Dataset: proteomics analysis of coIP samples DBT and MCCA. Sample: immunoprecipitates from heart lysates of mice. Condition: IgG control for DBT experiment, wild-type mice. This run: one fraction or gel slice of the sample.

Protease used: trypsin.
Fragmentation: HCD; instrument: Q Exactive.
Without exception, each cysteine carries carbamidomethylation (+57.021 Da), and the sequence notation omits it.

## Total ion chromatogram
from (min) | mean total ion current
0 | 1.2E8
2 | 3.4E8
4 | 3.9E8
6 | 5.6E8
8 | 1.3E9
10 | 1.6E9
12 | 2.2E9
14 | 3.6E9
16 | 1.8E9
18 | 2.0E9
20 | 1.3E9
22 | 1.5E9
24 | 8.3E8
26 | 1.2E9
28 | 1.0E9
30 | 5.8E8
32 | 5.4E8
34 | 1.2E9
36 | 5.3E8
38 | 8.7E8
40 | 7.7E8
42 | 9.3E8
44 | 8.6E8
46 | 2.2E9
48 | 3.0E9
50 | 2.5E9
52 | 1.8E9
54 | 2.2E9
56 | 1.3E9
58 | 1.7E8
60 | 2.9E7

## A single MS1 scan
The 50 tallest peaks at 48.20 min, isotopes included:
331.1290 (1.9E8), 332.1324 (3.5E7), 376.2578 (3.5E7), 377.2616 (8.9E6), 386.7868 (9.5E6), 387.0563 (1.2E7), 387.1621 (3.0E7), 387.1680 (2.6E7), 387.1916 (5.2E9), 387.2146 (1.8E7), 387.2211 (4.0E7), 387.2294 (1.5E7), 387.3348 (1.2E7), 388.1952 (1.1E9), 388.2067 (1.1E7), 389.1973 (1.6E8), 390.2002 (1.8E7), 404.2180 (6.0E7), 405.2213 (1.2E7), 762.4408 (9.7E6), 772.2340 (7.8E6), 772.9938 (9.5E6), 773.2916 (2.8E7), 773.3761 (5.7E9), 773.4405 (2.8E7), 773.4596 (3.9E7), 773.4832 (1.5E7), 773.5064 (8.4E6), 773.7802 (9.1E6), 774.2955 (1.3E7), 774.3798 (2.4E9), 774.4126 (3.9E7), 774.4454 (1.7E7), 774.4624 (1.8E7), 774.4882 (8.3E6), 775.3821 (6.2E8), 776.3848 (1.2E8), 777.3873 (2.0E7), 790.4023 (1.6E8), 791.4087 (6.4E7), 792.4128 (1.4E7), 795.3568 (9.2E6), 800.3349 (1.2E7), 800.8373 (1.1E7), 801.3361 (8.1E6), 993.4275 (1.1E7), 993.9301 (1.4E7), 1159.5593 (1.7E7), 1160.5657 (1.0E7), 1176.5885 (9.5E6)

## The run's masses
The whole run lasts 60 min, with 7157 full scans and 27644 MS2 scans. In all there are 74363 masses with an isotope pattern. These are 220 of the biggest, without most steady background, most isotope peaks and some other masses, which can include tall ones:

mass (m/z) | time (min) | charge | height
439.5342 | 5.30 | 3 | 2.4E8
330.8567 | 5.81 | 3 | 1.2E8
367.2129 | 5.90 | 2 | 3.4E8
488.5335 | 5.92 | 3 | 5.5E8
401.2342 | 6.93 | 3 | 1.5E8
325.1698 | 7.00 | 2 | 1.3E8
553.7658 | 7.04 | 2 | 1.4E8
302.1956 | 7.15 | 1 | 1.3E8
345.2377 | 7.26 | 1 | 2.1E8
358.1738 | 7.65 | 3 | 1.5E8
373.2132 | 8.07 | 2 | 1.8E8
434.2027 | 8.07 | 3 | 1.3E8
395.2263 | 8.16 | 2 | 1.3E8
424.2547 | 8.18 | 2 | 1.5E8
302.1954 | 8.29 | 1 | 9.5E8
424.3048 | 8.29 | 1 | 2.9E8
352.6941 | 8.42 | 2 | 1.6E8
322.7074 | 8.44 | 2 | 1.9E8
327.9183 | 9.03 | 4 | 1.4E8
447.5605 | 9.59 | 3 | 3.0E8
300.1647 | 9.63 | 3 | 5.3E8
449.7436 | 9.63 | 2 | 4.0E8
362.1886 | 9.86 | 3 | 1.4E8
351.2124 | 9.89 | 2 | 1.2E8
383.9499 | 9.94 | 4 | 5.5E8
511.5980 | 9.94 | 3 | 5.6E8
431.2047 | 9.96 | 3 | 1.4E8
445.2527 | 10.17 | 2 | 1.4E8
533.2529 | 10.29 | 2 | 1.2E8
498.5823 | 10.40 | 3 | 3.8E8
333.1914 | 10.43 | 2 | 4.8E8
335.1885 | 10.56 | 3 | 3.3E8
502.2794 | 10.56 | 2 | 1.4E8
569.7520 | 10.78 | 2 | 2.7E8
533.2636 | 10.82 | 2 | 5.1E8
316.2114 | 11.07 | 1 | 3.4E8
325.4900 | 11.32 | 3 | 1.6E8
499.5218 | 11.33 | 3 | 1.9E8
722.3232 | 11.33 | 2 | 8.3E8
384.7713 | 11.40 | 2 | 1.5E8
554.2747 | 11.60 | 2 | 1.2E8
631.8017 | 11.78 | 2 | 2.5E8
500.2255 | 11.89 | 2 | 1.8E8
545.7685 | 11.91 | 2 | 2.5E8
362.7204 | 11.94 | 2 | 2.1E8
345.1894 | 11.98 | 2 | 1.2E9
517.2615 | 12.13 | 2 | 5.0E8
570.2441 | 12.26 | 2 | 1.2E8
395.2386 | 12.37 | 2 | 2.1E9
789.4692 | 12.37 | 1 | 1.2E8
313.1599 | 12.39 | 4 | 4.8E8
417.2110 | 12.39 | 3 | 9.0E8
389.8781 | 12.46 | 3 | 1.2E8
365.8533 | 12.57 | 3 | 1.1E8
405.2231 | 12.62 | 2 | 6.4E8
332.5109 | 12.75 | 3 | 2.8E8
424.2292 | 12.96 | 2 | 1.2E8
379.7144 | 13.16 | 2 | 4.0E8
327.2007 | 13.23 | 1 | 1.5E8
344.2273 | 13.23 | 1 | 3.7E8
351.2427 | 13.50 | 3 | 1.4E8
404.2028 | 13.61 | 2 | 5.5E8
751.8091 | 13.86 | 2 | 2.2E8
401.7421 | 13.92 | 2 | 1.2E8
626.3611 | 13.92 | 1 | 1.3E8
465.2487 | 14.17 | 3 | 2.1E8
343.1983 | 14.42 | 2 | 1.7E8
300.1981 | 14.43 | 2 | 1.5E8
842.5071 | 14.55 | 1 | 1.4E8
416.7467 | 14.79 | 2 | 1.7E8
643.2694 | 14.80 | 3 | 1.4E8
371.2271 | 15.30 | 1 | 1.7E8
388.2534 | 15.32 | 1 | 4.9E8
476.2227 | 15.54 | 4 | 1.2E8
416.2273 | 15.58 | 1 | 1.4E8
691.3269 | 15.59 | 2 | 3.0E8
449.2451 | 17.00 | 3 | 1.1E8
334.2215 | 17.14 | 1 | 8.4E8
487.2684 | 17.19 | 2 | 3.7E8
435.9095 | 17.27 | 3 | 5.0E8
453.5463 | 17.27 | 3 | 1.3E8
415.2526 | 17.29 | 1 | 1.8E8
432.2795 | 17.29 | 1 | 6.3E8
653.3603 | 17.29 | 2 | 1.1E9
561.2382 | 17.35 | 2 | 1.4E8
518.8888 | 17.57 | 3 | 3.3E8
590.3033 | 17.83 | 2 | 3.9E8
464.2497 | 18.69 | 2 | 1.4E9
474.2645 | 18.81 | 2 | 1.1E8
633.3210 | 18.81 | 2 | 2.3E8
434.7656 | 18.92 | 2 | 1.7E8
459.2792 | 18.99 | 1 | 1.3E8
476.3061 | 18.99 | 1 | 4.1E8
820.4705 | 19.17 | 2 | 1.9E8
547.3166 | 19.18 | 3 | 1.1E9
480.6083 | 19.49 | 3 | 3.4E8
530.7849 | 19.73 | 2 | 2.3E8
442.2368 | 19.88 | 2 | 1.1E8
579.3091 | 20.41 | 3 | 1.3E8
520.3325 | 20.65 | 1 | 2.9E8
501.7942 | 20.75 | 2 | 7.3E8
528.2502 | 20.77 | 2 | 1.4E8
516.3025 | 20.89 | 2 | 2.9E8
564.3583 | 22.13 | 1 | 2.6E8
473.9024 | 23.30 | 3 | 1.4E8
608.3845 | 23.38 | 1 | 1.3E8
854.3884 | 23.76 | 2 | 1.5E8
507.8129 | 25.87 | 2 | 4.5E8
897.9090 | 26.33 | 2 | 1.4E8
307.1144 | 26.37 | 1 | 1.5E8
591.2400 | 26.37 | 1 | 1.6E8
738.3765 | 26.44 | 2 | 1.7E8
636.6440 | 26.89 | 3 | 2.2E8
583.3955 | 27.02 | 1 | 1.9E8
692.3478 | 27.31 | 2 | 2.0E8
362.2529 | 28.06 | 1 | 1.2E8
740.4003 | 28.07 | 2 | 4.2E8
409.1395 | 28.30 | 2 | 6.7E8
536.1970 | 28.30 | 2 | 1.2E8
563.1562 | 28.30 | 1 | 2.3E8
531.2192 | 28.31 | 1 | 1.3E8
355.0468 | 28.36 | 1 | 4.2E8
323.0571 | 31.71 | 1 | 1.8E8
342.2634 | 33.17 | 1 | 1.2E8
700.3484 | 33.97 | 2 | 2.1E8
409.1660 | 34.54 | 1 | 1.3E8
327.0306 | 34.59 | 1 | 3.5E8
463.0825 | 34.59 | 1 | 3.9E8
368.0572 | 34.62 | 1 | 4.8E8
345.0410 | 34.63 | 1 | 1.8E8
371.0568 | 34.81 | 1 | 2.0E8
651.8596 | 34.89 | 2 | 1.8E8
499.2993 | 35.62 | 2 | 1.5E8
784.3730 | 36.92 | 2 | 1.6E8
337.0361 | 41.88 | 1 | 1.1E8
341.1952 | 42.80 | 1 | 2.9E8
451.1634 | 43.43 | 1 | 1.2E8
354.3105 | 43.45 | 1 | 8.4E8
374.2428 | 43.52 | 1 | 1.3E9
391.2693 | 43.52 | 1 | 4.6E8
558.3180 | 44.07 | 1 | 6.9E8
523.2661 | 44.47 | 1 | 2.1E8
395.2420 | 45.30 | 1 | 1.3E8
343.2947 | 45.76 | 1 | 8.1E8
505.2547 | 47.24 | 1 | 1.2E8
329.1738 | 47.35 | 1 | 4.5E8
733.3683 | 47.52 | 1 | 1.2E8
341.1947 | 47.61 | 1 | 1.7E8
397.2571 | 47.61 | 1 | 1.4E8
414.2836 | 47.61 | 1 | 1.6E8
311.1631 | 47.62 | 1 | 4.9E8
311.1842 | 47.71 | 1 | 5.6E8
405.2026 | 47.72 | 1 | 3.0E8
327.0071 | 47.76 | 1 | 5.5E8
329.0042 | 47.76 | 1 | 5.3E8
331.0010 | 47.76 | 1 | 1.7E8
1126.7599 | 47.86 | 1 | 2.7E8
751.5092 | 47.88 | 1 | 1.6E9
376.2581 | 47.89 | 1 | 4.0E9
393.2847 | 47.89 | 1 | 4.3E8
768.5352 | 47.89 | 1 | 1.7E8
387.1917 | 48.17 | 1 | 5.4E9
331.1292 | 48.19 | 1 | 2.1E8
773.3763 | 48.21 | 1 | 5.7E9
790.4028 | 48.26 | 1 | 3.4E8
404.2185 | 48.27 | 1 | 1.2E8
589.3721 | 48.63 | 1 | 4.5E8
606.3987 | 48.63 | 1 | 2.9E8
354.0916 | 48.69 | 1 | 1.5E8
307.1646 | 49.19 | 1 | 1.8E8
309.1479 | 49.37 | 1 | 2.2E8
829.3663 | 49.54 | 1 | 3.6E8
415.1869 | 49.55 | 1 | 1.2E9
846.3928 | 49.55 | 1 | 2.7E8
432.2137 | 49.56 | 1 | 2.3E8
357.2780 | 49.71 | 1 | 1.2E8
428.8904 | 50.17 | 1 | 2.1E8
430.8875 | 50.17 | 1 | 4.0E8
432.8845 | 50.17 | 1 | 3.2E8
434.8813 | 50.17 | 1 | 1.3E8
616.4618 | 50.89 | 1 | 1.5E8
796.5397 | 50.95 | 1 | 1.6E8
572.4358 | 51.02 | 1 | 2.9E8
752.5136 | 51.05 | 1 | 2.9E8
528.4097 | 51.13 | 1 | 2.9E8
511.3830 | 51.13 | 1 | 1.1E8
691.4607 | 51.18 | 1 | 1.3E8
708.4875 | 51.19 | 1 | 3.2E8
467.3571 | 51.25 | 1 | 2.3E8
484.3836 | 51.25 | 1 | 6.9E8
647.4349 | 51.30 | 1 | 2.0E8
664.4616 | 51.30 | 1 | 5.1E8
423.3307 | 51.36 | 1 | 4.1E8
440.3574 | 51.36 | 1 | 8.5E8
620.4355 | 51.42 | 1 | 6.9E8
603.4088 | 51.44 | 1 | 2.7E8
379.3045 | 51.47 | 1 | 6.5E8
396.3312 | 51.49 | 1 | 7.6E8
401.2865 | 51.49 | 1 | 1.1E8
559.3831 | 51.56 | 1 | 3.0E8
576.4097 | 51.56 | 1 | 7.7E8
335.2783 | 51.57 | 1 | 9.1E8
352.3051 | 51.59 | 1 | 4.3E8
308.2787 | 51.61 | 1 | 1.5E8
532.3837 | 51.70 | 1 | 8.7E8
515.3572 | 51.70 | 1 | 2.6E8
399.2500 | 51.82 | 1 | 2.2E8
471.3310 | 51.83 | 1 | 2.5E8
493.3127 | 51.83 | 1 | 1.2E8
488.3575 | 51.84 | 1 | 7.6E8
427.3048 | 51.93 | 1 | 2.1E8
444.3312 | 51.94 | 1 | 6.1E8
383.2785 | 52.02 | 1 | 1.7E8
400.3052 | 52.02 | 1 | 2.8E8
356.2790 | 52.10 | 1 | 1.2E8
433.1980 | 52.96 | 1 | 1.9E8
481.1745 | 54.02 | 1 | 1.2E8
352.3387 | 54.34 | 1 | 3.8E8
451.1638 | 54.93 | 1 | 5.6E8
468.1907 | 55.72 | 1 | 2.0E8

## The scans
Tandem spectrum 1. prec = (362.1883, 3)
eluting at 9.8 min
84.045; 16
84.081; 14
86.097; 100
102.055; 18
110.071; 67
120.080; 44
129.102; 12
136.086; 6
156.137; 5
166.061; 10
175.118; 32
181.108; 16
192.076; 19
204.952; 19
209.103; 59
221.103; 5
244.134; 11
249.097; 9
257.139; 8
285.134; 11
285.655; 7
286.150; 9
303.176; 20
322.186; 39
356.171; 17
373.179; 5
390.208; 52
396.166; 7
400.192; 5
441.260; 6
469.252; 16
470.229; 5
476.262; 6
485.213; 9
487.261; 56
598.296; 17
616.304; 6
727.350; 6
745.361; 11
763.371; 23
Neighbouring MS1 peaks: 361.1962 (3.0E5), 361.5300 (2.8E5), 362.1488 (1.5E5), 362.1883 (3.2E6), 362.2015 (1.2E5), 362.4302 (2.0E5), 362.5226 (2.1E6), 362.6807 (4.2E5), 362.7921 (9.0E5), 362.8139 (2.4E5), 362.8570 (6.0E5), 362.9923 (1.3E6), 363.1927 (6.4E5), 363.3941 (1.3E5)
Call: LAHFEPSQR
Assignment confidence: 99%
From: ATP-dependent RNA helicase A (Dhx9, O70133)
Peak assignments: 175.118 = y1, 303.176 = y2, 390.208 = y3, 487.261 = y4, 244.134 = y4 2+, 616.304 = y5, 763.371 = y6, 322.186 = b3, 469.252 = b4, 598.296 = b5, 286.150 = y2-NH3, 373.179 = y3-NH3, 745.361 = y6-H2O, 441.260 = a4, 181.108 = int AH-CO, 209.103 = int AH, 257.139 = int HF-CO, 285.134 = int HF, 356.171 = int AHF, 485.213 = int AHFE, 84.045 = immonium E-H2O, 86.097 = immonium L/I, 102.055 = immonium E, 110.071 = immonium H, 120.080 = immonium F

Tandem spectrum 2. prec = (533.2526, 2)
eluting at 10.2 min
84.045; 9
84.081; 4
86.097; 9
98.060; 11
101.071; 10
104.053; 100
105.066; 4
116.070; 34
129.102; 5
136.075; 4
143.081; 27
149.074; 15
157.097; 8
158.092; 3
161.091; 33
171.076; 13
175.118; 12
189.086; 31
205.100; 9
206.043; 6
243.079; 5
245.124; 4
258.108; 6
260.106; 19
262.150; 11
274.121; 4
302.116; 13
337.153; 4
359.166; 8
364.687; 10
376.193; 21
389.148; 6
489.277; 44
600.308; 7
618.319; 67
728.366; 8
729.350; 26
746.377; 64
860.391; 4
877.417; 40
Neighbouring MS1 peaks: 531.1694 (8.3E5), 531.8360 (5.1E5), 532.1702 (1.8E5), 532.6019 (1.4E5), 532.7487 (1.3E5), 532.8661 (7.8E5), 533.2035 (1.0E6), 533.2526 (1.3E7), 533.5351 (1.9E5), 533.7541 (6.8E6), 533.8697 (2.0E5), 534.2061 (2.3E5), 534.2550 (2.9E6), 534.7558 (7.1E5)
Call: STMQELNSR
Assignment confidence: 99%
From: Keratin, type I cytoskeletal 9 (KRT9, P35527, Homo sapiens) (or a close relative), a common contaminant
Peak assignments: 175.118 = y1, 262.150 = y2, 376.193 = y3, 489.277 = y4, 618.319 = y5, 746.377 = y6, 877.417 = y7, 189.086 = b2, 158.092 = y1-NH3, 245.124 = y2-NH3, 359.166 = y3-NH3, 600.308 = y5-H2O, 728.366 = y6-H2O, 729.350 = y6-NH3, 364.687 = y6-H2O 2+, 860.391 = y7-NH3, 171.076 = b2-H2O, 302.116 = b3-H2O, 161.091 = a2, 258.108 = int QE, 260.106 = int MQ, 389.148 = int MQE, 84.045 = immonium E-H2O, 86.097 = immonium L/I, 101.071 = immonium Q, 104.053 = immonium M

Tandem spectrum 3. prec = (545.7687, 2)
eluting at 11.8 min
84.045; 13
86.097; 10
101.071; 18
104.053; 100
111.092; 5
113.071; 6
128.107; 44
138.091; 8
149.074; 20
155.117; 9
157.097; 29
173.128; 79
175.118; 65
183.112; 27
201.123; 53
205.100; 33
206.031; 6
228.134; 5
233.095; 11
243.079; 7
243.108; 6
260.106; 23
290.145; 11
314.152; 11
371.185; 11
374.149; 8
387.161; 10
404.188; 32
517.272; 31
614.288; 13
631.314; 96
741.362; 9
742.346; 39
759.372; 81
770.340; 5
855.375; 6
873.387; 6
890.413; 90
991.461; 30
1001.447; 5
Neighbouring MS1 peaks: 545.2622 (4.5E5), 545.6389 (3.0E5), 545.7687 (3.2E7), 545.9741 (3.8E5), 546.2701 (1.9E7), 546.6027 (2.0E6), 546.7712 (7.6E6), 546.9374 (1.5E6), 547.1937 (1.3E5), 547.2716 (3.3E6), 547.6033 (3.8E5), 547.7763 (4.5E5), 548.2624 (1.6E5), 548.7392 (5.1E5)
Call: VTMQNLNDR
Assignment confidence: 99%
From: Keratin, type I cytoskeletal 10 (KRT10, P13645, Homo sapiens) (or a close relative), a common contaminant
Peak assignments: 175.118 = y1, 290.145 = y2, 404.188 = y3, 517.272 = y4, 631.314 = y5, 759.372 = y6, 890.413 = y7, 991.461 = y8, 201.123 = b2, 387.161 = y3-NH3, 614.288 = y5-NH3, 741.362 = y6-H2O, 742.346 = y6-NH3, 371.185 = y6-H2O 2+, 873.387 = y7-NH3, 183.112 = b2-H2O, 314.152 = b3-H2O, 173.128 = a2, 205.100 = int TM-CO, 228.134 = int NL, 233.095 = int TM, 243.108 = int QN, 260.106 = int MQ, 374.149 = int MQN, 84.045 = immonium Q-NH3, 86.097 = immonium L/I, 101.071 = immonium Q, 104.053 = immonium M

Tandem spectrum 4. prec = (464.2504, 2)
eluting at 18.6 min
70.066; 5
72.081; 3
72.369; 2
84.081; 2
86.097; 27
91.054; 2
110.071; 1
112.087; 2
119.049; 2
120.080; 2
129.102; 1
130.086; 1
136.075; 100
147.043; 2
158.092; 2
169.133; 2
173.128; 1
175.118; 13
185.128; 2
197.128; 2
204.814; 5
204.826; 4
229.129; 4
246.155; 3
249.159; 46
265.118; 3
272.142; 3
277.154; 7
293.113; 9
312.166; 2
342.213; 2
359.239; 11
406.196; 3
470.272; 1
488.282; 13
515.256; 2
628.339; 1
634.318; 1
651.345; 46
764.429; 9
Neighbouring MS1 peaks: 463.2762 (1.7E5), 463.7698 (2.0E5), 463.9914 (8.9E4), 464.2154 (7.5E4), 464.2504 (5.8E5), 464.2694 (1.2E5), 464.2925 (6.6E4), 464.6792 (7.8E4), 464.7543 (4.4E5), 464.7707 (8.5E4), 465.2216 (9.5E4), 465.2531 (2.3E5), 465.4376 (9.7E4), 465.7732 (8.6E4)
Call: YLYEIAR
Assignment confidence: 99%
From: Albumin (ALB, P02769, Bos taurus), a common contaminant
Peak assignments: 175.118 = y1, 246.155 = y2, 359.239 = y3, 488.282 = y4, 651.345 = y5, 764.429 = y6, 277.154 = b2, 158.092 = y1-NH3, 229.129 = y2-NH3, 342.213 = y3-NH3, 470.272 = y4-H2O, 634.318 = y5-NH3, 249.159 = a2, 185.128 = int IA, 265.118 = int YE-CO, 293.113 = int YE, 406.196 = int LYE, 86.097 = immonium L/I, 112.087 = immonium R-NH3, 136.075 = immonium Y

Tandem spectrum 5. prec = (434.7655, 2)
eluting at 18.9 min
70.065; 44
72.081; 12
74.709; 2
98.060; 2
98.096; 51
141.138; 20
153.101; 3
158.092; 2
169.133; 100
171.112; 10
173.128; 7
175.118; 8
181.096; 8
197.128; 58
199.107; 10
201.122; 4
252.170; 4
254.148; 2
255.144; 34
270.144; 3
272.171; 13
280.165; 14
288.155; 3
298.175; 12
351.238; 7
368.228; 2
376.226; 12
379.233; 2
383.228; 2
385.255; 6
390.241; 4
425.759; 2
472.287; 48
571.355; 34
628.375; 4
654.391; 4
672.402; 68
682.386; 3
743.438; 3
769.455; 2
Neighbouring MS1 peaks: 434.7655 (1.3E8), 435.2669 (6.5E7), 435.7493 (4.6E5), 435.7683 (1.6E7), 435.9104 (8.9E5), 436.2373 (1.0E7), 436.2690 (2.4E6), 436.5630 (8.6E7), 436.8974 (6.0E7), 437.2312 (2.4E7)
Call: (+26.02)-VATVSLPR
Assignment confidence: 80%
Could also be: other (20%)
From: Trypsin (P00761, Sus scrofa), a common contaminant, if the peptide is right
Peak assignments: 175.118 = y1, 272.171 = y2, 385.255 = y3, 472.287 = y4, 571.355 = y5, 672.402 = y6, 743.438 = y7, 197.128 = b2, 298.175 = b3, 158.092 = y1-NH3, 255.144 = y2-NH3, 368.228 = y3-NH3, 654.391 = y6-H2O, 280.165 = b3-H2O, 379.233 = b4-H2O, 98.096 = a1, 169.133 = a2, 425.759 = prec-H2O 2+, 173.128 = int TV-CO, 201.122 = int TV, 270.144 = int TVS-H2O, 288.155 = int TVS, 70.065 = immonium P, 72.081 = immonium V

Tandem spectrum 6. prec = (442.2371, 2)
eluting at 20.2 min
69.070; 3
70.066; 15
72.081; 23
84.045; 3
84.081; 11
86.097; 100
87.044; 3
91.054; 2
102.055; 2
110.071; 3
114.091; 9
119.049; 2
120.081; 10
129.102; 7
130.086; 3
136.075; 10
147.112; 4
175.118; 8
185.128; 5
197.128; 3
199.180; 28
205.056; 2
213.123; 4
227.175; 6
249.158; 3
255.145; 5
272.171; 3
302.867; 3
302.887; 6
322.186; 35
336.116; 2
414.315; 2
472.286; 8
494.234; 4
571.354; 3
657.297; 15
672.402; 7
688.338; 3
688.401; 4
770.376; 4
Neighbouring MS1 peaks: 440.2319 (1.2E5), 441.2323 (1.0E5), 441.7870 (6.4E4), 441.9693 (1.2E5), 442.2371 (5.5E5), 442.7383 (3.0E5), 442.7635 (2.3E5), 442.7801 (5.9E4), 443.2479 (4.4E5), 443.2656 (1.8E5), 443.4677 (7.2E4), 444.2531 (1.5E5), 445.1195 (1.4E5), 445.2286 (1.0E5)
Call: ILYGDFR
Assignment confidence: 98%
From: Myosin-6 (Myh6, Q02566) (or a close relative)
Peak assignments: 175.118 = y1, 322.186 = y2, 494.234 = y4, 657.297 = y5, 770.376 = y6, 227.175 = b2, 199.180 = a2, 336.116 = int YGD, 86.097 = immonium L/I, 120.081 = immonium F, 136.075 = immonium Y

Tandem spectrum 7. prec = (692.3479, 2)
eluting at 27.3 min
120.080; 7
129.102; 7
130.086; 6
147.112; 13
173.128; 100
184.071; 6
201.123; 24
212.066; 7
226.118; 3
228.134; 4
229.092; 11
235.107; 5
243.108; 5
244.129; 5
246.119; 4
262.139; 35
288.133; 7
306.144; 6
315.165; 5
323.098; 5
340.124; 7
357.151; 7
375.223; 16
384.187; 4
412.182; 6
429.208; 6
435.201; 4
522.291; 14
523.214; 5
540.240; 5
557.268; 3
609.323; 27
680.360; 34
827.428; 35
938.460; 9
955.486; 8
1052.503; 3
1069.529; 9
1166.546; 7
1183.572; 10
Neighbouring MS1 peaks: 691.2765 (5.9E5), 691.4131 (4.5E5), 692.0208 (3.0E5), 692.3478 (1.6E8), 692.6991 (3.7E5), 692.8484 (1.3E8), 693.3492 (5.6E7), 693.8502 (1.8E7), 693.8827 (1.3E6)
Call: SLNNQFASFIDK
Assignment confidence: 99%
From: Keratin, type II cytoskeletal 1 (KRT1, P04264, Homo sapiens) (or a close relative), a common contaminant
Peak assignments: 147.112 = y1, 262.139 = y2, 375.223 = y3, 522.291 = y4, 609.323 = y5, 680.360 = y6, 827.428 = y7, 955.486 = y8, 1069.529 = y9, 1183.572 = y10, 201.123 = b2, 315.165 = b3, 429.208 = b4, 557.268 = b5, 129.102 = y1-H2O, 130.086 = y1-NH3, 244.129 = y2-H2O, 938.460 = y8-NH3, 1052.503 = y9-NH3, 1166.546 = y10-NH3, 412.182 = b4-NH3, 540.240 = b5-NH3, 173.128 = a2, 228.134 = int LN, 229.092 = int NN, 235.107 = int SF, 243.108 = int NQ, 288.133 = int FAS-H2O, 306.144 = int FAS, 357.151 = int NNQ, 120.080 = immonium F

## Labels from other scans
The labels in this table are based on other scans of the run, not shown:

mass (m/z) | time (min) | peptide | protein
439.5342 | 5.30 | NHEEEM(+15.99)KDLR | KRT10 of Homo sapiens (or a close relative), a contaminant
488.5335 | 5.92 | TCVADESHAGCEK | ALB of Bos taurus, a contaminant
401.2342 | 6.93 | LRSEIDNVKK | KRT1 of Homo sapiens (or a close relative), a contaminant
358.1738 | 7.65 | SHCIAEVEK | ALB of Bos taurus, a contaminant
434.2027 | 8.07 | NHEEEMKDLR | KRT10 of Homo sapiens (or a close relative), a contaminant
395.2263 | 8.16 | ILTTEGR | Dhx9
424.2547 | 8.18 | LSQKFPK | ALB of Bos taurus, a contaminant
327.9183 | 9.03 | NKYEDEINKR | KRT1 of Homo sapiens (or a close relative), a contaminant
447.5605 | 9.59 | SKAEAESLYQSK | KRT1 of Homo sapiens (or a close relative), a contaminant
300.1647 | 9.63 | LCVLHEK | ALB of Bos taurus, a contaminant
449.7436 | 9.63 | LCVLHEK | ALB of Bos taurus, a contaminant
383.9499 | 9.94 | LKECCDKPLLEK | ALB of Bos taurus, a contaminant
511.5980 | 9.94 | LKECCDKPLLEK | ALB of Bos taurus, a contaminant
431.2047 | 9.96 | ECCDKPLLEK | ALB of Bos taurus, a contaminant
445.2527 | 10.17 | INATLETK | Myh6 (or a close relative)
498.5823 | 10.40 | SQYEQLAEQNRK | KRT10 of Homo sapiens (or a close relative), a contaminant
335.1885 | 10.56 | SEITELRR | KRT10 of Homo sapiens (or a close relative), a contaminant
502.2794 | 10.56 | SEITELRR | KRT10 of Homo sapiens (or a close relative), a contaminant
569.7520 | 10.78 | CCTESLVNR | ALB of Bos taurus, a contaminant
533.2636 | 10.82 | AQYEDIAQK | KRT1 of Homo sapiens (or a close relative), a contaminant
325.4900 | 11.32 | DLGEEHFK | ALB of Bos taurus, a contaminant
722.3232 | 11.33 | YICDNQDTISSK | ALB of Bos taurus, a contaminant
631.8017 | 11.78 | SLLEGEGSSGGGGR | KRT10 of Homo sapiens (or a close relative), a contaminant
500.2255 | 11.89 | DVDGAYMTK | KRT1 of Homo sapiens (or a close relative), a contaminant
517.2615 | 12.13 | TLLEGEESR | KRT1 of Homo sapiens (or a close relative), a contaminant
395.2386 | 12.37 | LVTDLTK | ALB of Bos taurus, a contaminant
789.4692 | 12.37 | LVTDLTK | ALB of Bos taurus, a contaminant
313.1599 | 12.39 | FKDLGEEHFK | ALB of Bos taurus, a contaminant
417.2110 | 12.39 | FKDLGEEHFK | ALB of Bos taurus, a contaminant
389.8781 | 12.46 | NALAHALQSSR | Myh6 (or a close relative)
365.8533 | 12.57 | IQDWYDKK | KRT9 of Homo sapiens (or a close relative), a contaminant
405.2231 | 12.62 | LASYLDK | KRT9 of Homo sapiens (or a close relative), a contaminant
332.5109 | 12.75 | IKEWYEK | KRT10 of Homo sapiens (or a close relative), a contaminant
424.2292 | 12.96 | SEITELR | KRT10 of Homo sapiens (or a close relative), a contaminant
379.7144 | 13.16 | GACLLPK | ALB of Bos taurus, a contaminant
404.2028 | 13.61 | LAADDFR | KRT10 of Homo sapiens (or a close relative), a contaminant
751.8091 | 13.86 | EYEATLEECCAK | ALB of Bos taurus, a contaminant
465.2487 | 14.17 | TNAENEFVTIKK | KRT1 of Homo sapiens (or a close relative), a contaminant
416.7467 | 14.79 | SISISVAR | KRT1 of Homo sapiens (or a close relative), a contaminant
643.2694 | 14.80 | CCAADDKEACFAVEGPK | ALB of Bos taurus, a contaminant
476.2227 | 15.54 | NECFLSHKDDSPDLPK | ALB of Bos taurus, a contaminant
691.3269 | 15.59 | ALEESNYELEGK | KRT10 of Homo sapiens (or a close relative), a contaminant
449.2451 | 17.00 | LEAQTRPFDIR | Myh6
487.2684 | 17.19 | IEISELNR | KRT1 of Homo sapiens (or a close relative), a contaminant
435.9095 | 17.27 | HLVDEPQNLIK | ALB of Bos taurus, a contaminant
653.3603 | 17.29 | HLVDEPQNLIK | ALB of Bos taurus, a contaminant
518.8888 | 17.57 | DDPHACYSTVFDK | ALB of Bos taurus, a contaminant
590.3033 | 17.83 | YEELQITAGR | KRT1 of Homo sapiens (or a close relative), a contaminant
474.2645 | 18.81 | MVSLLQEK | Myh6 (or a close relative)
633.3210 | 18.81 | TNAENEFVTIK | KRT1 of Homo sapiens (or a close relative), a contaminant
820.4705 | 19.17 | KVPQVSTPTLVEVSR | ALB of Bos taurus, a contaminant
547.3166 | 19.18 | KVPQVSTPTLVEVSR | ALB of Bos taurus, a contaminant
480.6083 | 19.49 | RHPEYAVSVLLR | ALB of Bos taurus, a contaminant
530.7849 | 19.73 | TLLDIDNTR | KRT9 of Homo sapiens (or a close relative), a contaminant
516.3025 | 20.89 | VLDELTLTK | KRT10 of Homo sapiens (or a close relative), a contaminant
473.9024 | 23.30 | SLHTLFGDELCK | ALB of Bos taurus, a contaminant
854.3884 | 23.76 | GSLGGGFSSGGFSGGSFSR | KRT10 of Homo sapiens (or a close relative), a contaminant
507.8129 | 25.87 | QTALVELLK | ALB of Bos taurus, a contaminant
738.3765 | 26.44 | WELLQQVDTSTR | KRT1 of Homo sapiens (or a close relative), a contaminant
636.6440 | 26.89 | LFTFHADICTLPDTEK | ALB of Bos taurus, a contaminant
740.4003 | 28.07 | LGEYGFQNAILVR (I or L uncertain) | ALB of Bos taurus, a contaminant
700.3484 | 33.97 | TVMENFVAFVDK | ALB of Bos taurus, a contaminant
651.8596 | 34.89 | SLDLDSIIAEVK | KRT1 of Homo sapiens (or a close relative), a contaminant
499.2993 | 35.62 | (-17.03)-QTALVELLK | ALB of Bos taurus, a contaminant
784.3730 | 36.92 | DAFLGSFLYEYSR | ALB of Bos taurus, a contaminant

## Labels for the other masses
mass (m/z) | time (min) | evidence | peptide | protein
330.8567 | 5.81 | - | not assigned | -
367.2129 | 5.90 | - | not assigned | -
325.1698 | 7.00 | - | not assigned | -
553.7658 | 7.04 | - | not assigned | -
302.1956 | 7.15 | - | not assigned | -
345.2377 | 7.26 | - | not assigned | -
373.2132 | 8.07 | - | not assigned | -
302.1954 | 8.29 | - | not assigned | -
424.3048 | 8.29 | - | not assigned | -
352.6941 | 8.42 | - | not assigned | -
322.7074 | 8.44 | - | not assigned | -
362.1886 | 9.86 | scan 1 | LAHFEPSQR | Dhx9
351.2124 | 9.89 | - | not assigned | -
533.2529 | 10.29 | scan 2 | STMQELNSR | KRT9 of Homo sapiens (or a close relative), a contaminant
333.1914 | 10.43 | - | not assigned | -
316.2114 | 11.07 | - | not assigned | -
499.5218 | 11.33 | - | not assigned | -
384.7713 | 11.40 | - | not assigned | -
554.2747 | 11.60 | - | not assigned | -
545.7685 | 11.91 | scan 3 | VTMQNLNDR | KRT10 of Homo sapiens (or a close relative), a contaminant
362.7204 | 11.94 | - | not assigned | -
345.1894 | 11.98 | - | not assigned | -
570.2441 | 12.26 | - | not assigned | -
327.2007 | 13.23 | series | probably a PEG-type polymer or detergent, in a series with steps of C2H4O | -
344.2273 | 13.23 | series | probably a PEG-type polymer or detergent, in a series with steps of C2H4O | -
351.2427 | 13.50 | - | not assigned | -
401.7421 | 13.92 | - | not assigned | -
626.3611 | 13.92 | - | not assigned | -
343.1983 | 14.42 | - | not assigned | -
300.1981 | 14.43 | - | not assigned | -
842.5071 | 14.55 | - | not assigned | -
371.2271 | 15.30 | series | probably a PEG-type polymer or detergent, in a series with steps of C2H4O | -
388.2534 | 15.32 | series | probably a PEG-type polymer or detergent, in a series with steps of C2H4O | -
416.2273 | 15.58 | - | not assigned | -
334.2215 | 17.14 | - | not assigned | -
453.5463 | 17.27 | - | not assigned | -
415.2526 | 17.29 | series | probably a PEG-type polymer or detergent, in a series with steps of C2H4O | -
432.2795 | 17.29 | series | probably a PEG-type polymer or detergent, in a series with steps of C2H4O | -
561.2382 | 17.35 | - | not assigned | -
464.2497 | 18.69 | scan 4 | YLYEIAR | ALB of Bos taurus, a contaminant
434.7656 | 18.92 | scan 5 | (+26.02)-VATVSLPR (uncertain) | Trypsin (P00761) of Sus scrofa, a contaminant, if the peptide is right
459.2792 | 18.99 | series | probably a PEG-type polymer or detergent, in a series with steps of C2H4O | -
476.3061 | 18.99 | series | probably a PEG-type polymer or detergent, in a series with steps of C2H4O | -
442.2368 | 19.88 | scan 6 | ILYGDFR | Myh6 (or a close relative)
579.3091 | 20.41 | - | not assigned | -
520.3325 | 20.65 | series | probably a PEG-type polymer or detergent, in a series with steps of C2H4O | -
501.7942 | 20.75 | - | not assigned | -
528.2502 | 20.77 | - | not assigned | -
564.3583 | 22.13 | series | probably a PEG-type polymer or detergent, in a series with steps of C2H4O | -
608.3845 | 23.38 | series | probably a PEG-type polymer or detergent, in a series with steps of C2H4O | -
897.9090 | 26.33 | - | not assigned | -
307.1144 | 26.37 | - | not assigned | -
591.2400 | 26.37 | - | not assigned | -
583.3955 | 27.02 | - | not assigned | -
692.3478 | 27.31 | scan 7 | SLNNQFASFIDK | KRT1 of Homo sapiens (or a close relative), a contaminant
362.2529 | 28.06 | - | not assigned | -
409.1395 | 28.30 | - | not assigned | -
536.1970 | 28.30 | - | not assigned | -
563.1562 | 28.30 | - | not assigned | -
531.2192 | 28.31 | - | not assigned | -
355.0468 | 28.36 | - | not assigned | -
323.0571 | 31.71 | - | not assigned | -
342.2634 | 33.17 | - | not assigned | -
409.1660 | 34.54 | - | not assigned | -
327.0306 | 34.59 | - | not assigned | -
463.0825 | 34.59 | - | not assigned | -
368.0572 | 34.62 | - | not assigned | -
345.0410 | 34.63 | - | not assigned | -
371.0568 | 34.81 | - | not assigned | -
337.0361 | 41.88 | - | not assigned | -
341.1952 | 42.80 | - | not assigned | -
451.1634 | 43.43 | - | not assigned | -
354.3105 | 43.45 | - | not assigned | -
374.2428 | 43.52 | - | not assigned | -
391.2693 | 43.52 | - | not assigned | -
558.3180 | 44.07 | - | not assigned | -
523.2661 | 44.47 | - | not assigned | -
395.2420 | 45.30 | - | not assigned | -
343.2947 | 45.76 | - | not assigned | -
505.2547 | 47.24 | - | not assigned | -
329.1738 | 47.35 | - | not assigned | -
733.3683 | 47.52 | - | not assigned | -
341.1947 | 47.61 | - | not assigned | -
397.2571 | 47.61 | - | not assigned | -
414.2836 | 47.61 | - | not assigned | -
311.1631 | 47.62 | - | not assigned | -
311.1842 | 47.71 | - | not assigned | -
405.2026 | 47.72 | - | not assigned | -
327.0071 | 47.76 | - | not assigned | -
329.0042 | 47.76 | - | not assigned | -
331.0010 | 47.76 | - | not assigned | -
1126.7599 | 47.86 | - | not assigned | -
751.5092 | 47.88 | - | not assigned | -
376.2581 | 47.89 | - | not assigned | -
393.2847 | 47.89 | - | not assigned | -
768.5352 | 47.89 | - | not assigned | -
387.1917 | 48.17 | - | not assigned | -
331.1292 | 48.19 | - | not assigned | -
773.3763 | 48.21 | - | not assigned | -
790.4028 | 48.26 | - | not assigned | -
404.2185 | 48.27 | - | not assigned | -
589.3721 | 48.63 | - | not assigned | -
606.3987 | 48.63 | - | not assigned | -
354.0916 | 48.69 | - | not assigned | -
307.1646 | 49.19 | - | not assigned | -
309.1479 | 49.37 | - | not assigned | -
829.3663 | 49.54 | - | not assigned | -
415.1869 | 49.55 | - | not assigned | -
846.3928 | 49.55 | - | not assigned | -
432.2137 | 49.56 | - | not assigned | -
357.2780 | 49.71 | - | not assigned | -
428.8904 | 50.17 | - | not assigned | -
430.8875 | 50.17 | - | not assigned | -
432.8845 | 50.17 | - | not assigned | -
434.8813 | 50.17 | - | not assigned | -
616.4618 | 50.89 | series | probably a PEG-type polymer or detergent, in a series with steps of C2H4O | -
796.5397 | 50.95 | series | probably a PEG-type polymer or detergent, in a series with steps of C2H4O | -
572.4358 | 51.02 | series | probably a PEG-type polymer or detergent, in a series with steps of C2H4O | -
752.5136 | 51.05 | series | probably a PEG-type polymer or detergent, in a series with steps of C2H4O | -
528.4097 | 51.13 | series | probably a PEG-type polymer or detergent, in a series with steps of C2H4O | -
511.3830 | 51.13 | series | probably a PEG-type polymer or detergent, in a series with steps of C2H4O | -
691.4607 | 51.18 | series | probably a PEG-type polymer or detergent, in a series with steps of C2H4O | -
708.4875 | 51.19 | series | probably a PEG-type polymer or detergent, in a series with steps of C2H4O | -
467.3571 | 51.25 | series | probably a PEG-type polymer or detergent, in a series with steps of C2H4O | -
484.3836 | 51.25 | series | probably a PEG-type polymer or detergent, in a series with steps of C2H4O | -
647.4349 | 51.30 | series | probably a PEG-type polymer or detergent, in a series with steps of C2H4O | -
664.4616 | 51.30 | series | probably a PEG-type polymer or detergent, in a series with steps of C2H4O | -
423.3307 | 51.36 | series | probably a PEG-type polymer or detergent, in a series with steps of C2H4O | -
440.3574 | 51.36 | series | probably a PEG-type polymer or detergent, in a series with steps of C2H4O | -
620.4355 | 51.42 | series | probably a PEG-type polymer or detergent, in a series with steps of C2H4O | -
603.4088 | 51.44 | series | probably a PEG-type polymer or detergent, in a series with steps of C2H4O | -
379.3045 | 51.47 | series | probably a PEG-type polymer or detergent, in a series with steps of C2H4O | -
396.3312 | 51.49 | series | probably a PEG-type polymer or detergent, in a series with steps of C2H4O | -
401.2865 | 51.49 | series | probably a PEG-type polymer or detergent, in a series with steps of C2H4O | -
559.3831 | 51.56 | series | probably a PEG-type polymer or detergent, in a series with steps of C2H4O | -
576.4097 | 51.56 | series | probably a PEG-type polymer or detergent, in a series with steps of C2H4O | -
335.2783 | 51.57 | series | probably a PEG-type polymer or detergent, in a series with steps of C2H4O | -
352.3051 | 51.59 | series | probably a PEG-type polymer or detergent, in a series with steps of C2H4O | -
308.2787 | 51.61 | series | probably a PEG-type polymer or detergent, in a series with steps of C2H4O | -
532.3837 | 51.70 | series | probably a PEG-type polymer or detergent, in a series with steps of C2H4O | -
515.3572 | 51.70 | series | probably a PEG-type polymer or detergent, in a series with steps of C2H4O | -
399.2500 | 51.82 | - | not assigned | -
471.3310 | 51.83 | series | probably a PEG-type polymer or detergent, in a series with steps of C2H4O | -
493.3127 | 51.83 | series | probably a PEG-type polymer or detergent, in a series with steps of C2H4O | -
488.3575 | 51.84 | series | probably a PEG-type polymer or detergent, in a series with steps of C2H4O | -
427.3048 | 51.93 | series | probably a PEG-type polymer or detergent, in a series with steps of C2H4O | -
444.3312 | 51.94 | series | probably a PEG-type polymer or detergent, in a series with steps of C2H4O | -
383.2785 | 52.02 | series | probably a PEG-type polymer or detergent, in a series with steps of C2H4O | -
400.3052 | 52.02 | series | probably a PEG-type polymer or detergent, in a series with steps of C2H4O | -
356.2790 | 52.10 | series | probably a PEG-type polymer or detergent, in a series with steps of C2H4O | -
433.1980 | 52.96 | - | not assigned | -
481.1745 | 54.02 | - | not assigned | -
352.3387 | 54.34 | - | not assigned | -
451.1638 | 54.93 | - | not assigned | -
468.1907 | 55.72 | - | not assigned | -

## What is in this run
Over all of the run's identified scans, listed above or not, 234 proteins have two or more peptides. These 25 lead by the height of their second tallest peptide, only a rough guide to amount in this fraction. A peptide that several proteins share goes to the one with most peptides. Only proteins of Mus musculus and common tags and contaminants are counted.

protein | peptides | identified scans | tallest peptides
Albumin (ALB, P02769, Bos taurus), a common contaminant | 77 | 571 | 2.1E9 1.7E9 1.4E9
Keratin, type II cytoskeletal 1 (KRT1, P04264, Homo sapiens), a common contaminant | 51 | 237 | 5.1E8 5.0E8 4.5E8
Keratin, type I cytoskeletal 10 (KRT10, P13645, Homo sapiens), a common contaminant | 39 | 132 | 5.5E8 3.8E8 3.3E8
Keratin, type I cytoskeletal 9 (KRT9, P35527, Homo sapiens), a common contaminant | 39 | 108 | 6.4E8 2.3E8 1.7E8
Keratin, type II cytoskeletal 2 epidermal (KRT2, P35908, Homo sapiens), a common contaminant | 43 | 102 | 1.7E8 1.4E8 1.2E8
ATP-dependent RNA helicase A (Dhx9, O70133) | 69 | 209 | 1.4E8 1.3E8 9.6E7
Myosin-6 (Myh6, Q02566) | 156 | 470 | 1.4E8 1.2E8 1.1E8
Glycogen debranching enzyme (Agl, F8VPN4) | 92 | 191 | 7.0E7 6.2E7 5.5E7
Keratin, type II cytoskeletal 5 (KRT5, P13647, Homo sapiens), a common contaminant | 34 | 60 | 5.7E7 5.1E7 4.3E7
Trypsin (P00761, Sus scrofa), a common contaminant | 5 | 68 | 4.2E9 4.9E7 1.8E7
ADP/ATP translocase 1 (Slc25a4, P48962) | 22 | 44 | 1.0E8 4.8E7 4.8E7
Keratin, type I cytoskeletal 14 (KRT14, P02533, Homo sapiens), a common contaminant | 34 | 58 | 5.0E7 4.7E7 4.4E7
ATP synthase F(1) complex subunit alpha, mitochondrial (Atp5f1a, Q03265) | 29 | 53 | 4.7E7 4.7E7 3.8E7
Sarcoplasmic/endoplasmic reticulum calcium ATPase 2 (Atp2a2, O55143) | 46 | 107 | 4.7E7 4.1E7 3.7E7
Albumin (ALB, P02768, Homo sapiens), a common contaminant | 21 | 29 | 4.3E7 3.6E7 2.7E7
Myosin-9 (Myh9, Q8VDD5) | 102 | 157 | 3.4E7 2.1E7 1.6E7
Immunoglobulin heavy constant gamma 2A (Ighg2a, P01865) (or a close relative) | 9 | 14 | 2.0E7 1.9E7 3.3E6
Myosin-binding protein C, cardiac-type (Mybpc3, O70468) | 53 | 73 | 2.3E7 1.6E7 1.5E7
ATP synthase F(1) complex catalytic subunit beta, mitochondrial (Atp5f1b, P56480) | 21 | 35 | 1.7E7 1.5E7 1.0E7
Isocitrate dehydrogenase [NADP], mitochondrial (Idh2, P54071) | 17 | 31 | 1.9E7 1.4E7 7.8E6
Heterogeneous nuclear ribonucleoprotein U (Hnrnpu, Q8VEK3) | 19 | 27 | 1.3E7 1.3E7 8.8E6
Myomesin-1 (Myom1, Q62234) | 58 | 74 | 1.2E7 1.2E7 1.1E7
Actin, aortic smooth muscle (Acta2, P62737) (or a close relative) | 10 | 14 | 1.6E7 1.2E7 6.3E6
Keratin, type I cytoskeletal 16 (KRT16, P08779, Homo sapiens), a common contaminant | 14 | 20 | 1.1E7 1.1E7 6.3E6
Myomesin 2 (Myom2, Q14BI5) | 55 | 72 | 1.4E7 1.0E7 9.9E6